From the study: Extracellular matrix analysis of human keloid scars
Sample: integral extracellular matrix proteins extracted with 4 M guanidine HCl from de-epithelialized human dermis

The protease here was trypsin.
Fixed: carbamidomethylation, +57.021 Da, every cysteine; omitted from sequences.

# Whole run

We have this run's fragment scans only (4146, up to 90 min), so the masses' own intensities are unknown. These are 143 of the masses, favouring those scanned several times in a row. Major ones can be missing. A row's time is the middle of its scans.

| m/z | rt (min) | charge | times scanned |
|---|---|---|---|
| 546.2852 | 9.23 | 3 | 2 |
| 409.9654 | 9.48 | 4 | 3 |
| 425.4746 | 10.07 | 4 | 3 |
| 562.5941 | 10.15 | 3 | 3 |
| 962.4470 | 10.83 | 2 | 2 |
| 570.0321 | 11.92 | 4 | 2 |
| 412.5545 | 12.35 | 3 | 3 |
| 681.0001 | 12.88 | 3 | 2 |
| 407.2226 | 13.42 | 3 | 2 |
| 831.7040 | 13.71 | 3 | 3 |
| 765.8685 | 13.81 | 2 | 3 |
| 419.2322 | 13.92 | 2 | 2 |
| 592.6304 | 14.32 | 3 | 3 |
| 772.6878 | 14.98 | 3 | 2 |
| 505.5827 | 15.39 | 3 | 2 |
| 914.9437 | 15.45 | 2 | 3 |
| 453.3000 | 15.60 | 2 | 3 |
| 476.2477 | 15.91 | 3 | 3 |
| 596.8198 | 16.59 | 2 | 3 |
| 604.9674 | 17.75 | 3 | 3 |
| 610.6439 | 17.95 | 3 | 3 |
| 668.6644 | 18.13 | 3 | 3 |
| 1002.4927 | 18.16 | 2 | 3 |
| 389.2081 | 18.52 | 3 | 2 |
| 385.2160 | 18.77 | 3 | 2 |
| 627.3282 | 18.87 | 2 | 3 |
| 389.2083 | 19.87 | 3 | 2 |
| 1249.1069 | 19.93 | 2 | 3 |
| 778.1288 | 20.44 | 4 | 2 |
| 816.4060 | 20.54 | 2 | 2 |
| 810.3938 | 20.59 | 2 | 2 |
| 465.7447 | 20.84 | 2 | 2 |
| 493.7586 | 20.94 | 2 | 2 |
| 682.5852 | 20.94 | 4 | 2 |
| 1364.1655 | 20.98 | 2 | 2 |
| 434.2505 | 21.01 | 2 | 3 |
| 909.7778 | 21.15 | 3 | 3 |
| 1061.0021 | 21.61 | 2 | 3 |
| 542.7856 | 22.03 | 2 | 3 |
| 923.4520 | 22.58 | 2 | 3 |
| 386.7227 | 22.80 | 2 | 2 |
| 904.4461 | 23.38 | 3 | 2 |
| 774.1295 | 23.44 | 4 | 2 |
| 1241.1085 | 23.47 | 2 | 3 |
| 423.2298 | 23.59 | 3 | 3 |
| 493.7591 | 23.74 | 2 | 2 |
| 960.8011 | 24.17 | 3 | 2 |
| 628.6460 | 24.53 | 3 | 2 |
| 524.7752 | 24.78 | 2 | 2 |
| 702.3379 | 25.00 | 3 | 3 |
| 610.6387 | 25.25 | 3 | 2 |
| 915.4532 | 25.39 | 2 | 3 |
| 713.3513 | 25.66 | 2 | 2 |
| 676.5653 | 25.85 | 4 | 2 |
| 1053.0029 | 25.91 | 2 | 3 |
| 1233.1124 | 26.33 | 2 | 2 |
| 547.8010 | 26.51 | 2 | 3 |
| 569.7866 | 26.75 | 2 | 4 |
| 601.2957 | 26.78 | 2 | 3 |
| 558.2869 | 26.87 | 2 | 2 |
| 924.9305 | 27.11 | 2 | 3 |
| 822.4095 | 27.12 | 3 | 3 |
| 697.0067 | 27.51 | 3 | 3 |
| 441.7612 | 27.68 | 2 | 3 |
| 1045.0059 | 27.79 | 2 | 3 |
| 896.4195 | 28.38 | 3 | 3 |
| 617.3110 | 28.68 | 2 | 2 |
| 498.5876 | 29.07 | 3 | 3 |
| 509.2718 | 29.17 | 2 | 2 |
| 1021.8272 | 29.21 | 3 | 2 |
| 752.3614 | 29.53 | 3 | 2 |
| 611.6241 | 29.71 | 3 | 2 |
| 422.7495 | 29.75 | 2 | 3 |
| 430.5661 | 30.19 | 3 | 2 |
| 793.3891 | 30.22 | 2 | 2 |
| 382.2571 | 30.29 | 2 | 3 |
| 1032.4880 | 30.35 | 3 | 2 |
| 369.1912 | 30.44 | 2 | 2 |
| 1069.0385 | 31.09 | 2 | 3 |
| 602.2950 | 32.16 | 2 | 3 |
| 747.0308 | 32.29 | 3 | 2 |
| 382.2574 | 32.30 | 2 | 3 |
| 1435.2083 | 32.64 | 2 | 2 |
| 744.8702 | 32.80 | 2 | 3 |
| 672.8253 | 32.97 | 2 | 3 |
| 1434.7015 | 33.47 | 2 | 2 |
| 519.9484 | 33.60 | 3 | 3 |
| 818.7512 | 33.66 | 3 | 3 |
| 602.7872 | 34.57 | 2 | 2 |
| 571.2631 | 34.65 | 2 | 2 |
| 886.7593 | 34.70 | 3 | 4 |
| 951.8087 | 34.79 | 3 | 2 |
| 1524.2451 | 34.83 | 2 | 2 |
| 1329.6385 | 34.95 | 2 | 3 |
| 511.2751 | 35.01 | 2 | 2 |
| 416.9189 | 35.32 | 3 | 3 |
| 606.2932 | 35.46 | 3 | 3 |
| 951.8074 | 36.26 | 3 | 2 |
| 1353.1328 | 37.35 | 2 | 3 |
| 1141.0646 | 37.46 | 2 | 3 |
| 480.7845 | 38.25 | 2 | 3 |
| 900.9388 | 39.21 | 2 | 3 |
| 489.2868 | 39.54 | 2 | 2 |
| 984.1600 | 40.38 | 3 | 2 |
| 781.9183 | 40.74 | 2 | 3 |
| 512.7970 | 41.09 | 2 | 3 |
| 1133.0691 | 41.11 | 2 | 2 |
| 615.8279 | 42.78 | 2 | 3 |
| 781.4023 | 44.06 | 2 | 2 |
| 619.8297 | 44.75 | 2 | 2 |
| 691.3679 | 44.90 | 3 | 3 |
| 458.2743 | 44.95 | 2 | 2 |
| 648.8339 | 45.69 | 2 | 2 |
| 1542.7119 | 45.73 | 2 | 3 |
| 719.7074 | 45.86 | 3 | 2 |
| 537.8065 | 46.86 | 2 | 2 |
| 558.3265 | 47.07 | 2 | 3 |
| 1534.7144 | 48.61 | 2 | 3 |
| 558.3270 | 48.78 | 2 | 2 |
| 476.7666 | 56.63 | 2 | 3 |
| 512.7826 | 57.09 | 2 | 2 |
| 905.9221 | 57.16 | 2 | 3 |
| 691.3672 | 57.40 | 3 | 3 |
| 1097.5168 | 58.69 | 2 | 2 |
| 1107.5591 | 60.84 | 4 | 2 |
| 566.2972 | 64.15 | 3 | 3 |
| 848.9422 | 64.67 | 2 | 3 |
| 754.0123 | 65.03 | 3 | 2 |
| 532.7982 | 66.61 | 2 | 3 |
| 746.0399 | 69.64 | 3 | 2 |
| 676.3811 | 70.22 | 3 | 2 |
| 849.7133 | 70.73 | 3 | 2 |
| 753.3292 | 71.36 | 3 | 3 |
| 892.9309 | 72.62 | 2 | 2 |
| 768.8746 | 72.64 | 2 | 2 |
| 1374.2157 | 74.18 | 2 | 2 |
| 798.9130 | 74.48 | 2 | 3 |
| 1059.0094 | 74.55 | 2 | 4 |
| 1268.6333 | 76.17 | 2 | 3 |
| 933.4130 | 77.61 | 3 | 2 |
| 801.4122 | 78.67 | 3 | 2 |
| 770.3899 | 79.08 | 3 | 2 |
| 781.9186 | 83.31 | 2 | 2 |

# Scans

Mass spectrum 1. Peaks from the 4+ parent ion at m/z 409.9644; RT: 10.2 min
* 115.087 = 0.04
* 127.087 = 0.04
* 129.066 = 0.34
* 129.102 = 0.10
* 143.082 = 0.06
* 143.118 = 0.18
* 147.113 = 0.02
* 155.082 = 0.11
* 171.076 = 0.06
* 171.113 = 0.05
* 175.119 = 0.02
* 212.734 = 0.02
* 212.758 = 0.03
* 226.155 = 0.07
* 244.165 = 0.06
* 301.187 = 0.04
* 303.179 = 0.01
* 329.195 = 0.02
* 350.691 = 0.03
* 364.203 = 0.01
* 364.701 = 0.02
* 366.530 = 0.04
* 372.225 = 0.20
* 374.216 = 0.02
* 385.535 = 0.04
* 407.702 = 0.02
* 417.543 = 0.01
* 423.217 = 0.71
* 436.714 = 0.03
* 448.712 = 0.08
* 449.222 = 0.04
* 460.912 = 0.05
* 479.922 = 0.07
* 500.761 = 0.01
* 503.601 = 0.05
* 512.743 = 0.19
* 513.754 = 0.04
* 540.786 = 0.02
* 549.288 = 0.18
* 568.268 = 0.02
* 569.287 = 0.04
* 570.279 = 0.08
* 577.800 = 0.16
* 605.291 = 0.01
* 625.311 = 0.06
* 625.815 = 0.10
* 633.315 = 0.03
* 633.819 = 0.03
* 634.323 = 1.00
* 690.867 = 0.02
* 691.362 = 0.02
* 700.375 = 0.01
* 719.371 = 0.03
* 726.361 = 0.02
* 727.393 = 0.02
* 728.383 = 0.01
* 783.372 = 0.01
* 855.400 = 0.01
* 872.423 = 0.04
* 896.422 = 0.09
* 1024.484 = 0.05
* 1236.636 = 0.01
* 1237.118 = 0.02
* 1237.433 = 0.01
Explained peaks:
147.113 y1 +K
244.165 y2 +P
301.187 y3 +G
372.225 y4 +A
700.375 y7 +RGD
350.691 y7++
872.423 y9 +GD
436.714 y9++
500.761 y10++ +K
549.288 y11++ +P
366.530 y11+++
577.800 y12++ +G
385.535 y12+++
634.323 y13++ +P[+15.9949]
423.217 y13+++
690.867 y14++ +L
460.912 y14+++
719.371 y15++ +G
479.922 y15+++
503.601 y16+++ +A
129.066 b2 +GA
633.315 b14++
129.102 y1-H2O
226.155 y2-H2O
855.400 y9-NH3
569.287 y12-NH3++
625.815 y13-NH3++
115.087 int AA-CO
127.087 int GP-CO
143.082 int AA
143.118 int GL-CO
155.082 int GP
171.076 int P[+15.9949]G
171.113 int GL
633.819 b14++ 13C
691.362 y14++ 13C
ID: GAAGLP[+15.9949]GPKGDRGDAGPK
Certainty: 90%

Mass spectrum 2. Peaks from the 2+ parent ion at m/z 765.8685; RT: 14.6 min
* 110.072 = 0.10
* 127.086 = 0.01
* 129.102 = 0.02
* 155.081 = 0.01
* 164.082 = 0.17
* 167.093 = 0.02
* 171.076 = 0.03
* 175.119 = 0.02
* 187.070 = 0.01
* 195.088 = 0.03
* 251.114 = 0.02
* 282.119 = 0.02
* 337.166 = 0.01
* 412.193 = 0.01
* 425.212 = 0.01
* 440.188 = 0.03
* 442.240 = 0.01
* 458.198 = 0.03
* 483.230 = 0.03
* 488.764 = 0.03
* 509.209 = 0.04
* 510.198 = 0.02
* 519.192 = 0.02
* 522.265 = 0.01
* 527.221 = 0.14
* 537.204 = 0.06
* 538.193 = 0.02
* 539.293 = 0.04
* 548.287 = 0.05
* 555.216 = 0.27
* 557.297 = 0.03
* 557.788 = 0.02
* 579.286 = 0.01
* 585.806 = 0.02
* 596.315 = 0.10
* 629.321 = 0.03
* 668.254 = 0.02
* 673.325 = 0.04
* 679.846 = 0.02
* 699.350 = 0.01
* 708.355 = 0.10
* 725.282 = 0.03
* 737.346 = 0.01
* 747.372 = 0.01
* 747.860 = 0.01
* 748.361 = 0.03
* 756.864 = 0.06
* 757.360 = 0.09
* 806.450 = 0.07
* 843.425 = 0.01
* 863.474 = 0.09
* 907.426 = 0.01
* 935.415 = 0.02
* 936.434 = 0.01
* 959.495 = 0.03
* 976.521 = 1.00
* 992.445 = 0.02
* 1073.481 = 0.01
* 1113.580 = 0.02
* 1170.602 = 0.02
Explained peaks:
175.119 y1 +R
442.240 y4 +P[+15.9949]GP
539.293 y5 +P
596.315 y6 +G
806.450 y8 +PI
863.474 y9 +G
976.521 y10 +P[+15.9949]
488.764 y10++
1113.580 y11 +H
557.297 y11++
1170.602 y12 +G
585.806 y12++
629.321 y13++ +S
679.846 y14++ +T
708.355 y15++ +G
555.216 b6
725.282 b8 +P[+15.9949]G
935.415 b10 +PI
992.445 b11 +G
425.212 y4-NH3
522.265 y5-NH3
579.286 y6-NH3
959.495 y10-NH3
699.350 y15-H2O++
537.204 b6-H2O
527.221 a6
907.426 a10
756.864 p-H2O++
757.360 p-NH3++
127.086 int GP-CO
155.081 int GP
167.093 int GH-CO
171.076 int P[+15.9949]G
195.088 int GH
251.114 int HP[+15.9949]
282.119 int SGH
110.072 imm H
ID: DGTSGHP[+15.9949]GPIGPP[+15.9949]GPR
Certainty: 70%

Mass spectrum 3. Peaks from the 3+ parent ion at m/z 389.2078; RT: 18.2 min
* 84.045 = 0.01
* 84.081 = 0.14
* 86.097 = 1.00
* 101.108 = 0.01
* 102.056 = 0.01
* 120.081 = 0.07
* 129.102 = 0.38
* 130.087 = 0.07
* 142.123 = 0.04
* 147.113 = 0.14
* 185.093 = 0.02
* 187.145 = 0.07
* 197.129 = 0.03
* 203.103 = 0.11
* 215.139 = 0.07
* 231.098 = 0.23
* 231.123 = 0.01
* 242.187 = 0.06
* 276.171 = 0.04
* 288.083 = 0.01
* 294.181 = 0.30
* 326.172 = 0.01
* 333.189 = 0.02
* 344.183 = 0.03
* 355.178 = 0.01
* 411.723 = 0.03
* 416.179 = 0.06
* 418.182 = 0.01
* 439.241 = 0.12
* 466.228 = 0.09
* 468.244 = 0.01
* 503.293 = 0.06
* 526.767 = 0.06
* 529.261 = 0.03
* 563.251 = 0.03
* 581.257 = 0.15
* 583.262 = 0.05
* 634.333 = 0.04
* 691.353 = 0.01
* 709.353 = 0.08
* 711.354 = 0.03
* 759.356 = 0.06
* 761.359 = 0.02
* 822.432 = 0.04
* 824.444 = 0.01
Explained peaks:
147.113 y1 +K
294.181 y2 +F
466.228 y4 +GD
581.257 y5 +D
709.353 y6 +K
355.178 y6++
822.432 y7 +I
411.723 y7++
526.767 y9++ +TE
215.139 b2 +IT
344.183 b3 +E
129.102 y1-H2O
130.087 y1-NH3
276.171 y2-H2O
563.251 y5-H2O
197.129 b2-H2O
326.172 b3-H2O
187.145 a2
203.103 int TE-CO
231.098 int TE
242.187 int IK
288.083 int DGD
416.179 int KDGD
84.045 imm E-H2O
84.081 imm K-NH3
86.097 imm L/I
101.108 imm K
102.056 imm E
120.081 imm F
ID: ITEIKDGDFK
Certainty: 99%

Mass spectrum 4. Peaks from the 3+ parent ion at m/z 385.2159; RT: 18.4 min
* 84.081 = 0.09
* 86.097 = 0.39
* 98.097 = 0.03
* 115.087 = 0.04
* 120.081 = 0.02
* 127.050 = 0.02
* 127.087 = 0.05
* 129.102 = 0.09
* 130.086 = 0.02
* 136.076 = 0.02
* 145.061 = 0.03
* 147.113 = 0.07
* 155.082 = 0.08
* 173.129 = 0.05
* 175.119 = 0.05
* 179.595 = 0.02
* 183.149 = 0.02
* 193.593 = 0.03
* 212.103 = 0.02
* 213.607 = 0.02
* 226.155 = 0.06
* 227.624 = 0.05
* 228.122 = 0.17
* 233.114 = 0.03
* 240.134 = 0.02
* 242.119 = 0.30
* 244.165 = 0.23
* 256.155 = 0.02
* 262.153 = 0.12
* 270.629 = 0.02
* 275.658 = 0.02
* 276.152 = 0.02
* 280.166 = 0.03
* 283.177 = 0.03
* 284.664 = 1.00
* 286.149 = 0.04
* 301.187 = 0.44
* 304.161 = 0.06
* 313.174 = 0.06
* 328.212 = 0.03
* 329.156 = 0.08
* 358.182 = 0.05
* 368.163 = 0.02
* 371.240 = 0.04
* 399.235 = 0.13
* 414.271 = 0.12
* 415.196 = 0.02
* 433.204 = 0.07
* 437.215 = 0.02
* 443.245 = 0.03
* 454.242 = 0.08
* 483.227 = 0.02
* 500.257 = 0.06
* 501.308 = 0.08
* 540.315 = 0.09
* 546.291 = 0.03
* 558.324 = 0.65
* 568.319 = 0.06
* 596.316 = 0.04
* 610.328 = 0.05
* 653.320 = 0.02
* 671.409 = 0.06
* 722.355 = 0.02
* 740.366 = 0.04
Explained peaks:
147.113 y1 +K
244.165 y2 +P
301.187 y3 +G
414.271 y4 +I
501.308 y5 +S
558.324 y6 +G
671.409 y7 +I
329.156 b3 +GDR
193.593 b4++ +G
483.227 b5 +P
242.119 b5++
596.316 b6 +I
740.366 b8 +GS
129.102 y1-H2O
130.086 y1-NH3
226.155 y2-H2O
283.177 y3-H2O
540.315 y6-H2O
368.163 b4-H2O
233.114 b5-H2O++
722.355 b8-H2O
145.061 a2
568.319 a6
127.087 int GP-CO
155.082 int GP
84.081 imm K-NH3
86.097 imm L/I
ID: GDRGPIGSIGPK
Certainty: 99%

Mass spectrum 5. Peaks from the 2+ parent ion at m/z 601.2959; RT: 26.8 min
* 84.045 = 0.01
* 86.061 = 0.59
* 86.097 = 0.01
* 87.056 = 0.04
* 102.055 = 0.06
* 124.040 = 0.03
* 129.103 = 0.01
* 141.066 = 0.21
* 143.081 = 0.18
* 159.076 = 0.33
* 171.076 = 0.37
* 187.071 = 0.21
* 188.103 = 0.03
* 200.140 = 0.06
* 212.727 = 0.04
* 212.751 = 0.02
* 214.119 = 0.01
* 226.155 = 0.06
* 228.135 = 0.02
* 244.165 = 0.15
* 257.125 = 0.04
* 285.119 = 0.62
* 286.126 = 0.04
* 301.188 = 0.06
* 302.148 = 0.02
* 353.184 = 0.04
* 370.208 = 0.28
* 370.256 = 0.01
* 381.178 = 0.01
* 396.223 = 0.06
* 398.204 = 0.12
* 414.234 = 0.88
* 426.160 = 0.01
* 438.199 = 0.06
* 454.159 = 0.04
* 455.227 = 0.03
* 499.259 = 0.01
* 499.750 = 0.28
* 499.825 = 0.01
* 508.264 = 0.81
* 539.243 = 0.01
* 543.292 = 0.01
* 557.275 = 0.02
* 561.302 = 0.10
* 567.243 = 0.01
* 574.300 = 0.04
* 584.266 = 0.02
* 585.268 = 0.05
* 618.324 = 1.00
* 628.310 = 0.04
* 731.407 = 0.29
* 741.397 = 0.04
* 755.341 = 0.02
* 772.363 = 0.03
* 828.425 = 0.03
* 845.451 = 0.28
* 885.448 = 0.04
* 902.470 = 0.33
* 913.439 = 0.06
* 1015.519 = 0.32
Explained peaks:
244.165 y2 +PK
301.188 y3 +G
414.234 y4 +P[+15.9949]
561.302 y5 +F
618.324 y6 +G
731.407 y7 +I
845.451 y8 +N
902.470 y9 +G
1015.519 y10 +P[+15.9949]
508.264 y10++
187.071 b2 +GE
584.266 b6
129.103 y1-H2O
226.155 y2-H2O
396.223 y4-H2O
828.425 y8-NH3
885.448 y9-NH3
499.750 y10-NH3++
454.159 b5-NH3
567.243 b6-NH3
159.076 a2
143.081 int P[+15.9949]G-CO
171.076 int P[+15.9949]G
200.140 int NI-CO
228.135 int NI
285.119 int P[+15.9949]GN
398.204 int P[+15.9949]GNI
455.227 int P[+15.9949]GNIG
84.045 imm E-H2O
86.097 imm L/I
87.056 imm N
102.055 imm E
ID: GEP[+15.9949]GNIGFP[+15.9949]GPK
Certainty: 90%

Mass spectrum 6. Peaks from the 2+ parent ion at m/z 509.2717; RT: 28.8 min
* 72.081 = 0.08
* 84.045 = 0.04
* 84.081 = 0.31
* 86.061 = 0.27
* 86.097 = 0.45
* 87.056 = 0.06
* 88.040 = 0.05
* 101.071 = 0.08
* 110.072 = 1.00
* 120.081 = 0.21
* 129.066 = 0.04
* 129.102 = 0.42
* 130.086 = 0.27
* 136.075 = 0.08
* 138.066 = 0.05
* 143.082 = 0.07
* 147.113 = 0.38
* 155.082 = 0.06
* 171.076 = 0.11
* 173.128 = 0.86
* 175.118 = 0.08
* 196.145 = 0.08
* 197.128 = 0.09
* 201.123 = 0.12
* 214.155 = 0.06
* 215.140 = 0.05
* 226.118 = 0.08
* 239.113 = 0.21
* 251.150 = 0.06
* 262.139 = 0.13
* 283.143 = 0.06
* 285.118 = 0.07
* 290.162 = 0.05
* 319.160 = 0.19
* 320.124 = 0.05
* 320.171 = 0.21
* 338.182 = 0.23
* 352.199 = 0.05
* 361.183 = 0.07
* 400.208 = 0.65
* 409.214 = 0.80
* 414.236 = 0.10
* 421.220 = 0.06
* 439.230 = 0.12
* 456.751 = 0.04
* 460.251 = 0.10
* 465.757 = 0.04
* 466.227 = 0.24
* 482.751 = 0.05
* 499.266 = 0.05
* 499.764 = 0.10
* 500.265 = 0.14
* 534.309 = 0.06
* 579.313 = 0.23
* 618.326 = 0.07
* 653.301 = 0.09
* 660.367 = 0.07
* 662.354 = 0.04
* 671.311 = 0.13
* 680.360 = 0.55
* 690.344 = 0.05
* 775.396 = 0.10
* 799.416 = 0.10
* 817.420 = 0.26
Explained peaks:
147.113 y1 +K
262.139 y2 +D
319.160 y3 +G
466.227 y4 +F
579.313 y5 +L
290.162 y5++
680.360 y6 +T
817.420 y7 +H
409.214 y7++
465.757 y8++ +L
201.123 b2 +SL
338.182 b3 +H
439.230 b4 +T
129.102 y1-H2O
130.086 y1-NH3
662.354 y6-H2O
799.416 y7-H2O
400.208 y7-H2O++
456.751 y8-H2O++
320.171 b3-H2O
421.220 b4-H2O
534.309 b5-H2O
173.128 a2
500.265 p-H2O++
197.128 int TL-H2O
215.140 int TL
239.113 int HT
251.150 int LH
320.124 int FGD
352.199 int LHT
499.266 int HTLF
84.081 imm K-NH3
86.097 imm L/I
88.040 imm D
110.072 imm H
120.081 imm F
ID: SLHTLFGDK
Certainty: 99%

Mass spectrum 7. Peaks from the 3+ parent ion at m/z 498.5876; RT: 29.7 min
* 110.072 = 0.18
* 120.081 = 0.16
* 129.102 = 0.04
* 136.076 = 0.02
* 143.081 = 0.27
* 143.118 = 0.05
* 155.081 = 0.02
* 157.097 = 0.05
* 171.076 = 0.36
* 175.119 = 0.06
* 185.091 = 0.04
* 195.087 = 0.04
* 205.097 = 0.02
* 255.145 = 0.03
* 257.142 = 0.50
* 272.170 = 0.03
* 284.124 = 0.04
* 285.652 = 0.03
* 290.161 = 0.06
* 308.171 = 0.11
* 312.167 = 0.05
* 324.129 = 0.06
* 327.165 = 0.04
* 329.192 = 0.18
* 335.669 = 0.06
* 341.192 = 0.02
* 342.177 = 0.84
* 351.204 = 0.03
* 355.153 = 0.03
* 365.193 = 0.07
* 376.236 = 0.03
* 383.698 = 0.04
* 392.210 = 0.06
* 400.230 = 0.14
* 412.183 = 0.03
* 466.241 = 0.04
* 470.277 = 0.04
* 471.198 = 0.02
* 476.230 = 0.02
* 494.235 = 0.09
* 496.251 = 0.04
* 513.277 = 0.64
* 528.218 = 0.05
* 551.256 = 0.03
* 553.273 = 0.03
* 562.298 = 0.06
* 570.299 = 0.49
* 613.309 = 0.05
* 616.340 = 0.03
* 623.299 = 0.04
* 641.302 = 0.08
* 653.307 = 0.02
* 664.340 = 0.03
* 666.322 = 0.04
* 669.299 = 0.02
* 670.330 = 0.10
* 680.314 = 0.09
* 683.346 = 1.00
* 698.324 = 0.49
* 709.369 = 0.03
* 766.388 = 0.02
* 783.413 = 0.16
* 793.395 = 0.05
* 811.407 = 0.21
Explained peaks:
698.324 y5
811.407 y6 +I
683.346 b7
129.102 y1-H2O
680.314 y5-H2O
793.395 y6-H2O
666.322 b7-NH3
136.076 imm Y
ID: QGGPLMVIVEYCK
Certainty: 35%
Competing matches: ALERASSPSEHGPR (5%)

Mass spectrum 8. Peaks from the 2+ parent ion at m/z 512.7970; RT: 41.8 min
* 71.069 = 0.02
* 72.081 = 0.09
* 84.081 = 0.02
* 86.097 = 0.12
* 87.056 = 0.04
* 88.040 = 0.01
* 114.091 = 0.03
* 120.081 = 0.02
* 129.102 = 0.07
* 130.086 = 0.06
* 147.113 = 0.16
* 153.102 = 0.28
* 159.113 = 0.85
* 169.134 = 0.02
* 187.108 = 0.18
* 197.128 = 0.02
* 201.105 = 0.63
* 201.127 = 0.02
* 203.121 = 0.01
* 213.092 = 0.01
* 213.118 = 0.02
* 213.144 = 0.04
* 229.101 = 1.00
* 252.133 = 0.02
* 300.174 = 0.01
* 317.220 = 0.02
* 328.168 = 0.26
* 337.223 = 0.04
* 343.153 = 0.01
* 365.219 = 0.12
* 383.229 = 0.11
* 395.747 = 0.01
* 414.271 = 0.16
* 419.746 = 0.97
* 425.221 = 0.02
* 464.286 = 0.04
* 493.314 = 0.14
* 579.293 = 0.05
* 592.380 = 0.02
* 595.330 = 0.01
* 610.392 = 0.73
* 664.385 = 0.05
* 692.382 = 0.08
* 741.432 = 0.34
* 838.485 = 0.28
Explained peaks:
147.113 y1 +K
317.220 y3 +GI
414.271 y4 +P
610.392 y6 +VP
741.432 y7 +M
838.485 y8 +P
419.746 y8++
187.108 b2 +SV
129.102 y1-H2O
130.086 y1-NH3
159.113 a2
169.134 int VP-CO
197.128 int VP
201.105 int PM-CO
229.101 int PM
252.133 int PPG
328.168 int VPM
365.219 int PPGI
425.221 int PMVP
579.293 int PMVPPG
72.081 imm V
84.081 imm K-NH3
86.097 imm L/I
ID: SVPMVPPGIK
Certainty: 99%

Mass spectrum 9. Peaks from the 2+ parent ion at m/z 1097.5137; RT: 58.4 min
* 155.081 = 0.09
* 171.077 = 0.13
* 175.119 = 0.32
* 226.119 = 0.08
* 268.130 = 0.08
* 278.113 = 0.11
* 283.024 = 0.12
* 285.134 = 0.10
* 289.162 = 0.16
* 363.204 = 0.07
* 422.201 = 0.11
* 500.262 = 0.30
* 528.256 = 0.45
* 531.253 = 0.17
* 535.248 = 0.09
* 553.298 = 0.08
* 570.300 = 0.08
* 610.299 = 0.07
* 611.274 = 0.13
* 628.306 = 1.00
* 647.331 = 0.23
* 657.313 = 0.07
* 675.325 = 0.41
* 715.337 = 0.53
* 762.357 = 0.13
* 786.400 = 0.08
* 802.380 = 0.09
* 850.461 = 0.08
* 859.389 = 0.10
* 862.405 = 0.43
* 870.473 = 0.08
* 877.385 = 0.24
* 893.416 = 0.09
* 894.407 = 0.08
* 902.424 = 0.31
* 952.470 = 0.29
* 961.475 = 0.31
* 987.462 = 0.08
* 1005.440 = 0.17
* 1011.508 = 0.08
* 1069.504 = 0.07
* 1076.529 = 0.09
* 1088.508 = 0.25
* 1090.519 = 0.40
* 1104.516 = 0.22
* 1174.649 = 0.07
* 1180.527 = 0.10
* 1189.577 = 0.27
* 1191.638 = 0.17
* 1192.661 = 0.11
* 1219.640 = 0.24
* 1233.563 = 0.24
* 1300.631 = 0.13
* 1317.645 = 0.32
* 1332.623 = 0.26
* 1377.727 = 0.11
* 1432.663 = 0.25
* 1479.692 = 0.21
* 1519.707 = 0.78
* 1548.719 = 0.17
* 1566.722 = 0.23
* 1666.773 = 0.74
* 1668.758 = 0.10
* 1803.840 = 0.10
Explained peaks:
175.119 y1 +R
531.253 y5
628.306 y6 +P
715.337 y7 +S
862.405 y8 +F
961.475 y9 +V
1090.519 y10 +E
1189.577 y11 +V
1317.645 y12 +Q
1432.663 y13 +D
1519.707 y14 +S
1666.773 y15 +F
1803.840 y16 +H
902.424 y16++
278.113 b3 +YGG
528.256 b5 +LH
675.325 b6 +F
762.357 b7 +S
877.385 b8 +D
1005.440 b9 +Q
1104.516 b10 +V
1233.563 b11 +E
1332.623 b12 +V
1479.692 b13 +F
1566.722 b14 +S
610.299 y6-H2O
611.274 y6-NH3
893.416 y16-H2O++
657.313 b6-H2O
1548.719 b14-H2O
500.262 a5
647.331 a6
1088.508 p-H2O++
155.081 int PG
285.134 int HF
ID: YGGLHFSDQVEVFSPPGSDR
Certainty: 99%

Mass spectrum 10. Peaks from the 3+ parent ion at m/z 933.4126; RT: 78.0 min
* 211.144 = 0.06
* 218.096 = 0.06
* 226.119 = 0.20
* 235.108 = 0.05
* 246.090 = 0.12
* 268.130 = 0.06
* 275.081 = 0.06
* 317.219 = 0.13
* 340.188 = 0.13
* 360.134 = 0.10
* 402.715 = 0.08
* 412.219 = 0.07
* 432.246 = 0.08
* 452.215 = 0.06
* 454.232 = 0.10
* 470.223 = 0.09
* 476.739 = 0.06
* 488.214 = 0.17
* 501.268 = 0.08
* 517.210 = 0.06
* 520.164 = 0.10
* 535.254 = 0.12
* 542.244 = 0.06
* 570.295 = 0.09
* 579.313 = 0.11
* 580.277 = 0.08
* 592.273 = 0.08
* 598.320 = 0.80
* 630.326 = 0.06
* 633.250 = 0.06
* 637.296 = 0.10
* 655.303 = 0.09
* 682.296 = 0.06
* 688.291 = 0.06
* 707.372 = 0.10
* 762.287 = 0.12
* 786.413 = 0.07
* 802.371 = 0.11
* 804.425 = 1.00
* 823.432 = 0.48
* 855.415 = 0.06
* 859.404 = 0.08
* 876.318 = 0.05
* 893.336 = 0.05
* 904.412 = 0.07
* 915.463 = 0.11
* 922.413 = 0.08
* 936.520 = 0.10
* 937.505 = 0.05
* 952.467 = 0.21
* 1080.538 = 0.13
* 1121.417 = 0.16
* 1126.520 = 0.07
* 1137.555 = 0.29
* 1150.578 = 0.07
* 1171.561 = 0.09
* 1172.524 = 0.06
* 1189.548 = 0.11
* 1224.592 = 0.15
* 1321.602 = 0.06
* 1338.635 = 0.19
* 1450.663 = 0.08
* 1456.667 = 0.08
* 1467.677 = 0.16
Explained peaks:
317.219 y3 +GLK
432.246 y4 +D
579.313 y5 +F
707.372 y7 +GA
804.425 y8 +P
402.715 y8++
1080.538 y10 +FE
1137.555 y11 +G
1224.592 y12 +S
1338.635 y13 +N
1467.677 y14 +E
246.090 b2 +NM
360.134 b3 +N
520.164 b4 +C
633.250 b5 +I
762.287 b6 +E
893.336 b7 +M
1121.417 b10 +GGN
786.413 y8-H2O
915.463 y9-H2O
1321.602 y13-NH3
218.096 a2
211.144 int PL
226.119 int PGA
275.081 int NC
340.188 int PLE
454.232 int NPLE
488.214 int PGAFD
517.210 int NCIE
ID: NMNCIEMGGNPLENSGFEPGAFDGLK
Certainty: 99%

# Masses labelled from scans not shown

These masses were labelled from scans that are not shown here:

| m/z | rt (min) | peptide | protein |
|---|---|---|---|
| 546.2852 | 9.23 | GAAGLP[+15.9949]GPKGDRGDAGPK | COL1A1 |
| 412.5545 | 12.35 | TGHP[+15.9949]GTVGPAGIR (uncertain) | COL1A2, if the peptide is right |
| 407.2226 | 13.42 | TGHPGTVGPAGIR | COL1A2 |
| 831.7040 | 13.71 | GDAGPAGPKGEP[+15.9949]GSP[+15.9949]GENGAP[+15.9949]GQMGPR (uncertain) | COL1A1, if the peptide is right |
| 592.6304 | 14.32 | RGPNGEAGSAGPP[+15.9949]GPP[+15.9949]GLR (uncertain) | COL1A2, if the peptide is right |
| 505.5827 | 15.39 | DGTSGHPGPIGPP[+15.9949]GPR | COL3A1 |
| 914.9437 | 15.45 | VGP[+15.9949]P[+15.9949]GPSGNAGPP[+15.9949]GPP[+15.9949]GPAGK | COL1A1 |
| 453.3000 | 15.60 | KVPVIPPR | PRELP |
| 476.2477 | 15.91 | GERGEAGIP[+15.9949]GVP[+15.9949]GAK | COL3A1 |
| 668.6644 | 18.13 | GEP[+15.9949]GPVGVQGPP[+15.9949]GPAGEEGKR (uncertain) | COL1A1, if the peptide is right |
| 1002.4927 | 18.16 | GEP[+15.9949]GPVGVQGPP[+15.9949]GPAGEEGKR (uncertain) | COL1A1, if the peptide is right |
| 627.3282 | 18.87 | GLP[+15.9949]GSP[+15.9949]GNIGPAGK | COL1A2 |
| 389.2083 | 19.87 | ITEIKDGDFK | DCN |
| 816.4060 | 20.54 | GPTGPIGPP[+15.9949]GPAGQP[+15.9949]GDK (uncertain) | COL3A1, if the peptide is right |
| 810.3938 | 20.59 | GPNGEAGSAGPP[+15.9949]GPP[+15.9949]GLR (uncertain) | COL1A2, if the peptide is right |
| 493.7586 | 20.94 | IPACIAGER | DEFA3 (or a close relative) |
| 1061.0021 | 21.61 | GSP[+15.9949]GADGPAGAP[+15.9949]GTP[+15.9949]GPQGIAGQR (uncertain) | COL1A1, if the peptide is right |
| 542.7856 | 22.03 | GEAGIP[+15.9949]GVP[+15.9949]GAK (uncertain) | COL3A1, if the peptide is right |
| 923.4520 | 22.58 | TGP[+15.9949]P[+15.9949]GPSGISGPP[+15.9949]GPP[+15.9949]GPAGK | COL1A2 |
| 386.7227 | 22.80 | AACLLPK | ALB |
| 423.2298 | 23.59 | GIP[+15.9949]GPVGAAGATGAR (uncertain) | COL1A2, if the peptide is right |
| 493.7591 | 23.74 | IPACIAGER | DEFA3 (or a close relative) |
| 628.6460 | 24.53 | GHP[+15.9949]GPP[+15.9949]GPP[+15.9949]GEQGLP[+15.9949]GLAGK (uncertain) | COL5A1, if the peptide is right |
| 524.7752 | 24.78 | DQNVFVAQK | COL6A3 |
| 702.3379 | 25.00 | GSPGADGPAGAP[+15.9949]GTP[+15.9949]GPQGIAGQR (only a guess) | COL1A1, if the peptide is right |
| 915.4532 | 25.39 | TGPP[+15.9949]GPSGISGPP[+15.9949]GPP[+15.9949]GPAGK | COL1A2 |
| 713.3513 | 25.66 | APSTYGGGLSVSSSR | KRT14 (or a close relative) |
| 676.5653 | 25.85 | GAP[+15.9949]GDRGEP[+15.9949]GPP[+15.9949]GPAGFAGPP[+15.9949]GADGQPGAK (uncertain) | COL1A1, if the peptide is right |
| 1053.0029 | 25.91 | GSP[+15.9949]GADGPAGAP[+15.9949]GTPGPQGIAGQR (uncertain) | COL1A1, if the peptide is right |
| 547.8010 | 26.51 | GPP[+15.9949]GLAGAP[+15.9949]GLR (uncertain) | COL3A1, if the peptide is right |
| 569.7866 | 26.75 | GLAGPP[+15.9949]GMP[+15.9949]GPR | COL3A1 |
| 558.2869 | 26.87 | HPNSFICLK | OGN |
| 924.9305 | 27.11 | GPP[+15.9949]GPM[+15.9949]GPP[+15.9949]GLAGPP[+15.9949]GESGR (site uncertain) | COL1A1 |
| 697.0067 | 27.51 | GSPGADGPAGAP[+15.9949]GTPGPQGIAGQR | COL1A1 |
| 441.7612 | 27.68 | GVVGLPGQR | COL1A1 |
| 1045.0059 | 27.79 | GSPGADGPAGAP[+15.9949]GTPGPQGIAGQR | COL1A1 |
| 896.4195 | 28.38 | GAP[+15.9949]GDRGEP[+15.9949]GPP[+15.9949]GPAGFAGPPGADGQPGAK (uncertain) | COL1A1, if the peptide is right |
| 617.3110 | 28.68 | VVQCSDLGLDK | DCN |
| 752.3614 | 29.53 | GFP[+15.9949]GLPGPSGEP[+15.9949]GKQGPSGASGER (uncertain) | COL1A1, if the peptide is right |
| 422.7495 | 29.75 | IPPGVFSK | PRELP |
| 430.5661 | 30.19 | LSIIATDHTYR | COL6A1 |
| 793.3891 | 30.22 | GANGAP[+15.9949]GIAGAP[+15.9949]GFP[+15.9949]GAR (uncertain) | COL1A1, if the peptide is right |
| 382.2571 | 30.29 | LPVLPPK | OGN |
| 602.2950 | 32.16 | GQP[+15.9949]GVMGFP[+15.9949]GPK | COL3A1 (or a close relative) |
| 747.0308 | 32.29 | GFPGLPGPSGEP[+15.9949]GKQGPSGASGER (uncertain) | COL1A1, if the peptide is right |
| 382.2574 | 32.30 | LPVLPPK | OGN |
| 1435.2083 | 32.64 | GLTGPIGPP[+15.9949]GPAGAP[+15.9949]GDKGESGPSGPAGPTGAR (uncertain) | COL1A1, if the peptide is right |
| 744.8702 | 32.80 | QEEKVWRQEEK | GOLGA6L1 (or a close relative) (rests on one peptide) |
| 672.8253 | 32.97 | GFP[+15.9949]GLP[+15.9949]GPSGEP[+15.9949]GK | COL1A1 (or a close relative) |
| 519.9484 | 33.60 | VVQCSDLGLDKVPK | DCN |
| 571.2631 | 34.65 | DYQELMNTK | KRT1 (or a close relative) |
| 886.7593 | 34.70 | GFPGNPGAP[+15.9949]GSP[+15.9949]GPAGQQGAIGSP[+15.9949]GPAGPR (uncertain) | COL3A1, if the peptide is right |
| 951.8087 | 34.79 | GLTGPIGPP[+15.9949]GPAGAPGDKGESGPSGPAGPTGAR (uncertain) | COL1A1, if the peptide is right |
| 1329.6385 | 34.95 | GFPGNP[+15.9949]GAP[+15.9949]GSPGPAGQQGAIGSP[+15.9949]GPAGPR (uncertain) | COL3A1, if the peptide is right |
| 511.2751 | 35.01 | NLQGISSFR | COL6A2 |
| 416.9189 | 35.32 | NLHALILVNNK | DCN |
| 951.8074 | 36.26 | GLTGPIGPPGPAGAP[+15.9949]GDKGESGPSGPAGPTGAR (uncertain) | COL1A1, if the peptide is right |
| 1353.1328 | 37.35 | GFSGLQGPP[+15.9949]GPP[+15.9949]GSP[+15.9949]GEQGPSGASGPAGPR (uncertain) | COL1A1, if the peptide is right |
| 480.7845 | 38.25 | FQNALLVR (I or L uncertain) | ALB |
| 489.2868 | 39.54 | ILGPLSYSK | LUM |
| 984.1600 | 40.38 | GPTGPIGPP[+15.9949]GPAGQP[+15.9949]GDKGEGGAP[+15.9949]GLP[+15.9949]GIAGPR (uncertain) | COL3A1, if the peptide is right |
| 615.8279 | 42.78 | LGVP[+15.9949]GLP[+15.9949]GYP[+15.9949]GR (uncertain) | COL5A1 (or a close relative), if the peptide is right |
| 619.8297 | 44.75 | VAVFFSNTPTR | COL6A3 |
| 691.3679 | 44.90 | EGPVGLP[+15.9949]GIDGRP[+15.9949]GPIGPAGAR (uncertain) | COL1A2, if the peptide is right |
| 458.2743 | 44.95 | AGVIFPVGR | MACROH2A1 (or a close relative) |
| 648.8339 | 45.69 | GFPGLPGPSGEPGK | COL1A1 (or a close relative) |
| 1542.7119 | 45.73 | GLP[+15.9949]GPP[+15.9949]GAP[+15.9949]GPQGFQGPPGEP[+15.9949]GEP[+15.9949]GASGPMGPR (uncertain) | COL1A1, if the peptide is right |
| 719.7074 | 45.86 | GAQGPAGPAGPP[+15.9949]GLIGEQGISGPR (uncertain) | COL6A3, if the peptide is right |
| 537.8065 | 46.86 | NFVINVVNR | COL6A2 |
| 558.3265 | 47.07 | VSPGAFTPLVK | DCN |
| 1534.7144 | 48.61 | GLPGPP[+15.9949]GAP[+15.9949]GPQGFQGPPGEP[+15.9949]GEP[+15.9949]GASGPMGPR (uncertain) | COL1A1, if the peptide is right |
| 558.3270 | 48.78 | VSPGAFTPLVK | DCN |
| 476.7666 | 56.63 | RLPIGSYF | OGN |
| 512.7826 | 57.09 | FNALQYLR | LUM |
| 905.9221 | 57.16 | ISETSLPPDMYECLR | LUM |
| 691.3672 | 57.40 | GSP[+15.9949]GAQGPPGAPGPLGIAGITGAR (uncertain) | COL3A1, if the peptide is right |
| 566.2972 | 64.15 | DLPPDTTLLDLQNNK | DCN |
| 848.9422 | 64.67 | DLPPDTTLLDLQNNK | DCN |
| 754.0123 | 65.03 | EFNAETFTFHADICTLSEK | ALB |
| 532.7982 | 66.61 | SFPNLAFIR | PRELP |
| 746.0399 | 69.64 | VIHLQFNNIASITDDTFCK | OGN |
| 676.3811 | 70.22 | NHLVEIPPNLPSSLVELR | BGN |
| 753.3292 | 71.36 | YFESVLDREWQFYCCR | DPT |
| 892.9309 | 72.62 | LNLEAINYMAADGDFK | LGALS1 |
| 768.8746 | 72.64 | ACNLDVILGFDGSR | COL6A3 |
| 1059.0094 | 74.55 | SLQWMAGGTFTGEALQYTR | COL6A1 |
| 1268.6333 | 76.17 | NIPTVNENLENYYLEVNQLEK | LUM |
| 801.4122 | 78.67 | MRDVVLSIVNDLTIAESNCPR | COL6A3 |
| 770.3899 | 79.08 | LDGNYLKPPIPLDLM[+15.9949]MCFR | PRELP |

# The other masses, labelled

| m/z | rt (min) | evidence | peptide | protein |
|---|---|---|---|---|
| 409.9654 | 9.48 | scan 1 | GAAGLP[+15.9949]GPKGDRGDAGPK | COL1A1 |
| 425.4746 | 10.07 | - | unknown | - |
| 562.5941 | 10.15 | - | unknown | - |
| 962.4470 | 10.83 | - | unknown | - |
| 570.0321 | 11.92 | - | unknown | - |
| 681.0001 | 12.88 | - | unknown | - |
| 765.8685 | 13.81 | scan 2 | DGTSGHP[+15.9949]GPIGPP[+15.9949]GPR (uncertain) | COL3A1, if the peptide is right |
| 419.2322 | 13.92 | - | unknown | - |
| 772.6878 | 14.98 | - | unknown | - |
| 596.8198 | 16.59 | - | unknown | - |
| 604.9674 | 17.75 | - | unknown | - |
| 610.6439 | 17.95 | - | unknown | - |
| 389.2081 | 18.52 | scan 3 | ITEIKDGDFK | DCN |
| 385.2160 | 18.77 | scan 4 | GDRGPIGSIGPK | COL6A3 |
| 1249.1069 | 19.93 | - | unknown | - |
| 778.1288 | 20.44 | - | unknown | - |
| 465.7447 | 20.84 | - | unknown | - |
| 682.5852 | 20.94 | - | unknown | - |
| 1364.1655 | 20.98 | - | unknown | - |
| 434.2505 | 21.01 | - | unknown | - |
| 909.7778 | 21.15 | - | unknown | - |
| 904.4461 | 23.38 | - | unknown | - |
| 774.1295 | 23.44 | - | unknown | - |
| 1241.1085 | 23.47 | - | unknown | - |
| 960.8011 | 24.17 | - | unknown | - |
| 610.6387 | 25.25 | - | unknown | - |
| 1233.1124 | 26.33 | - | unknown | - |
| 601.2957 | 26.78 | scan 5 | GEP[+15.9949]GNIGFP[+15.9949]GPK | COL1A2 |
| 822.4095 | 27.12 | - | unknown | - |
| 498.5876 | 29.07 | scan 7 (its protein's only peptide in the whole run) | QGGPLMVIVEYCK (only a guess) | FLT1, if the peptide is right (rests on one peptide) |
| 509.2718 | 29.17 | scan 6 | SLHTLFGDK | ALB |
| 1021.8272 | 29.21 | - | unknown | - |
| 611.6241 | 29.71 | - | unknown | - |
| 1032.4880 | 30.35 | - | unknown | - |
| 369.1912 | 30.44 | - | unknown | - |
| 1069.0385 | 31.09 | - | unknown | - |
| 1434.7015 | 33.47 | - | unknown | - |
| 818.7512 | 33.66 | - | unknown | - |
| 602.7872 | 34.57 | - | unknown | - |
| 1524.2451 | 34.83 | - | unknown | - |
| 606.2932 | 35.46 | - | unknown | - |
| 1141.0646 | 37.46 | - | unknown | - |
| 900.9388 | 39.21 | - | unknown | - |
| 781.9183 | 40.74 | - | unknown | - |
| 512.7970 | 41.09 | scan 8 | SVPMVPPGIK | LUM |
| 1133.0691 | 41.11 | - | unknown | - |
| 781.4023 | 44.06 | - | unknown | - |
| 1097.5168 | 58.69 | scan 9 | YGGLHFSDQVEVFSPPGSDR | COL6A2 |
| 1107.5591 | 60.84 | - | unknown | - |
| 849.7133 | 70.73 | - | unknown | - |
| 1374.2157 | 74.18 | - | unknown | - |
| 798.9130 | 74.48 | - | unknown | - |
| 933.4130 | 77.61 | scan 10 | NMNCIEMGGNPLENSGFEPGAFDGLK | BGN |
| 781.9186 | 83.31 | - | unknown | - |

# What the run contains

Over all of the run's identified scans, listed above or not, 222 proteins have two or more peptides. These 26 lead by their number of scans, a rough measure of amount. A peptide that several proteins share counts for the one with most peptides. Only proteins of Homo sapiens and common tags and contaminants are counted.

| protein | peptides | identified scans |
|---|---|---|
| Collagen alpha-1(I) chain (COL1A1, P02452) | 63 | 451 |
| Collagen alpha-2(I) chain (COL1A2, P08123) | 59 | 276 |
| Collagen alpha-1(III) chain (COL3A1, P02461) | 49 | 188 |
| Collagen alpha-3(VI) chain (COL6A3, P12111) | 62 | 110 |
| Collagen alpha-1(VI) chain (COL6A1, P12109) | 32 | 67 |
| Albumin (ALB, P02768) | 39 | 66 |
| Decorin (DCN, P07585) | 21 | 59 |
| Lumican (LUM, P51884) | 22 | 55 |
| Prolargin (PRELP, P51888) | 20 | 50 |
| Mimecan (OGN, P20774) | 22 | 48 |
| Keratin, type I cytoskeletal 10 (KRT10, P13645) | 29 | 46 |
| Keratin, type II cytoskeletal 1 (KRT1, P04264) | 27 | 39 |
| Collagen alpha-2(VI) chain (COL6A2, P12110) | 23 | 33 |
| Biglycan (BGN, P21810) | 17 | 33 |
| Neuroblast differentiation-associated protein AHNAK (AHNAK, Q09666) | 21 | 22 |
| Annexin A2 (ANXA2, P07355) | 18 | 22 |
| Collagen alpha-2(V) chain (COL5A2, P05997) | 15 | 21 |
| Collagen alpha-1(V) chain (COL5A1, P20908) | 12 | 21 |
| Serpin B3 (SERPINB3, P29508) | 17 | 20 |
| Myosin-11 (MYH11, P35749) | 17 | 20 |
| Serotransferrin (TF, P02787) | 17 | 20 |
| Asporin (ASPN, Q9BXN1) | 16 | 20 |
| Histone H4 (H4C1, P62805) | 9 | 20 |
| Fibrillin-1 (FBN1, P35555) | 15 | 19 |
| Keratin, type I cytoskeletal 14 (KRT14, P02533) | 14 | 19 |
| Myosin-9 (MYH9, P35579) | 15 | 17 |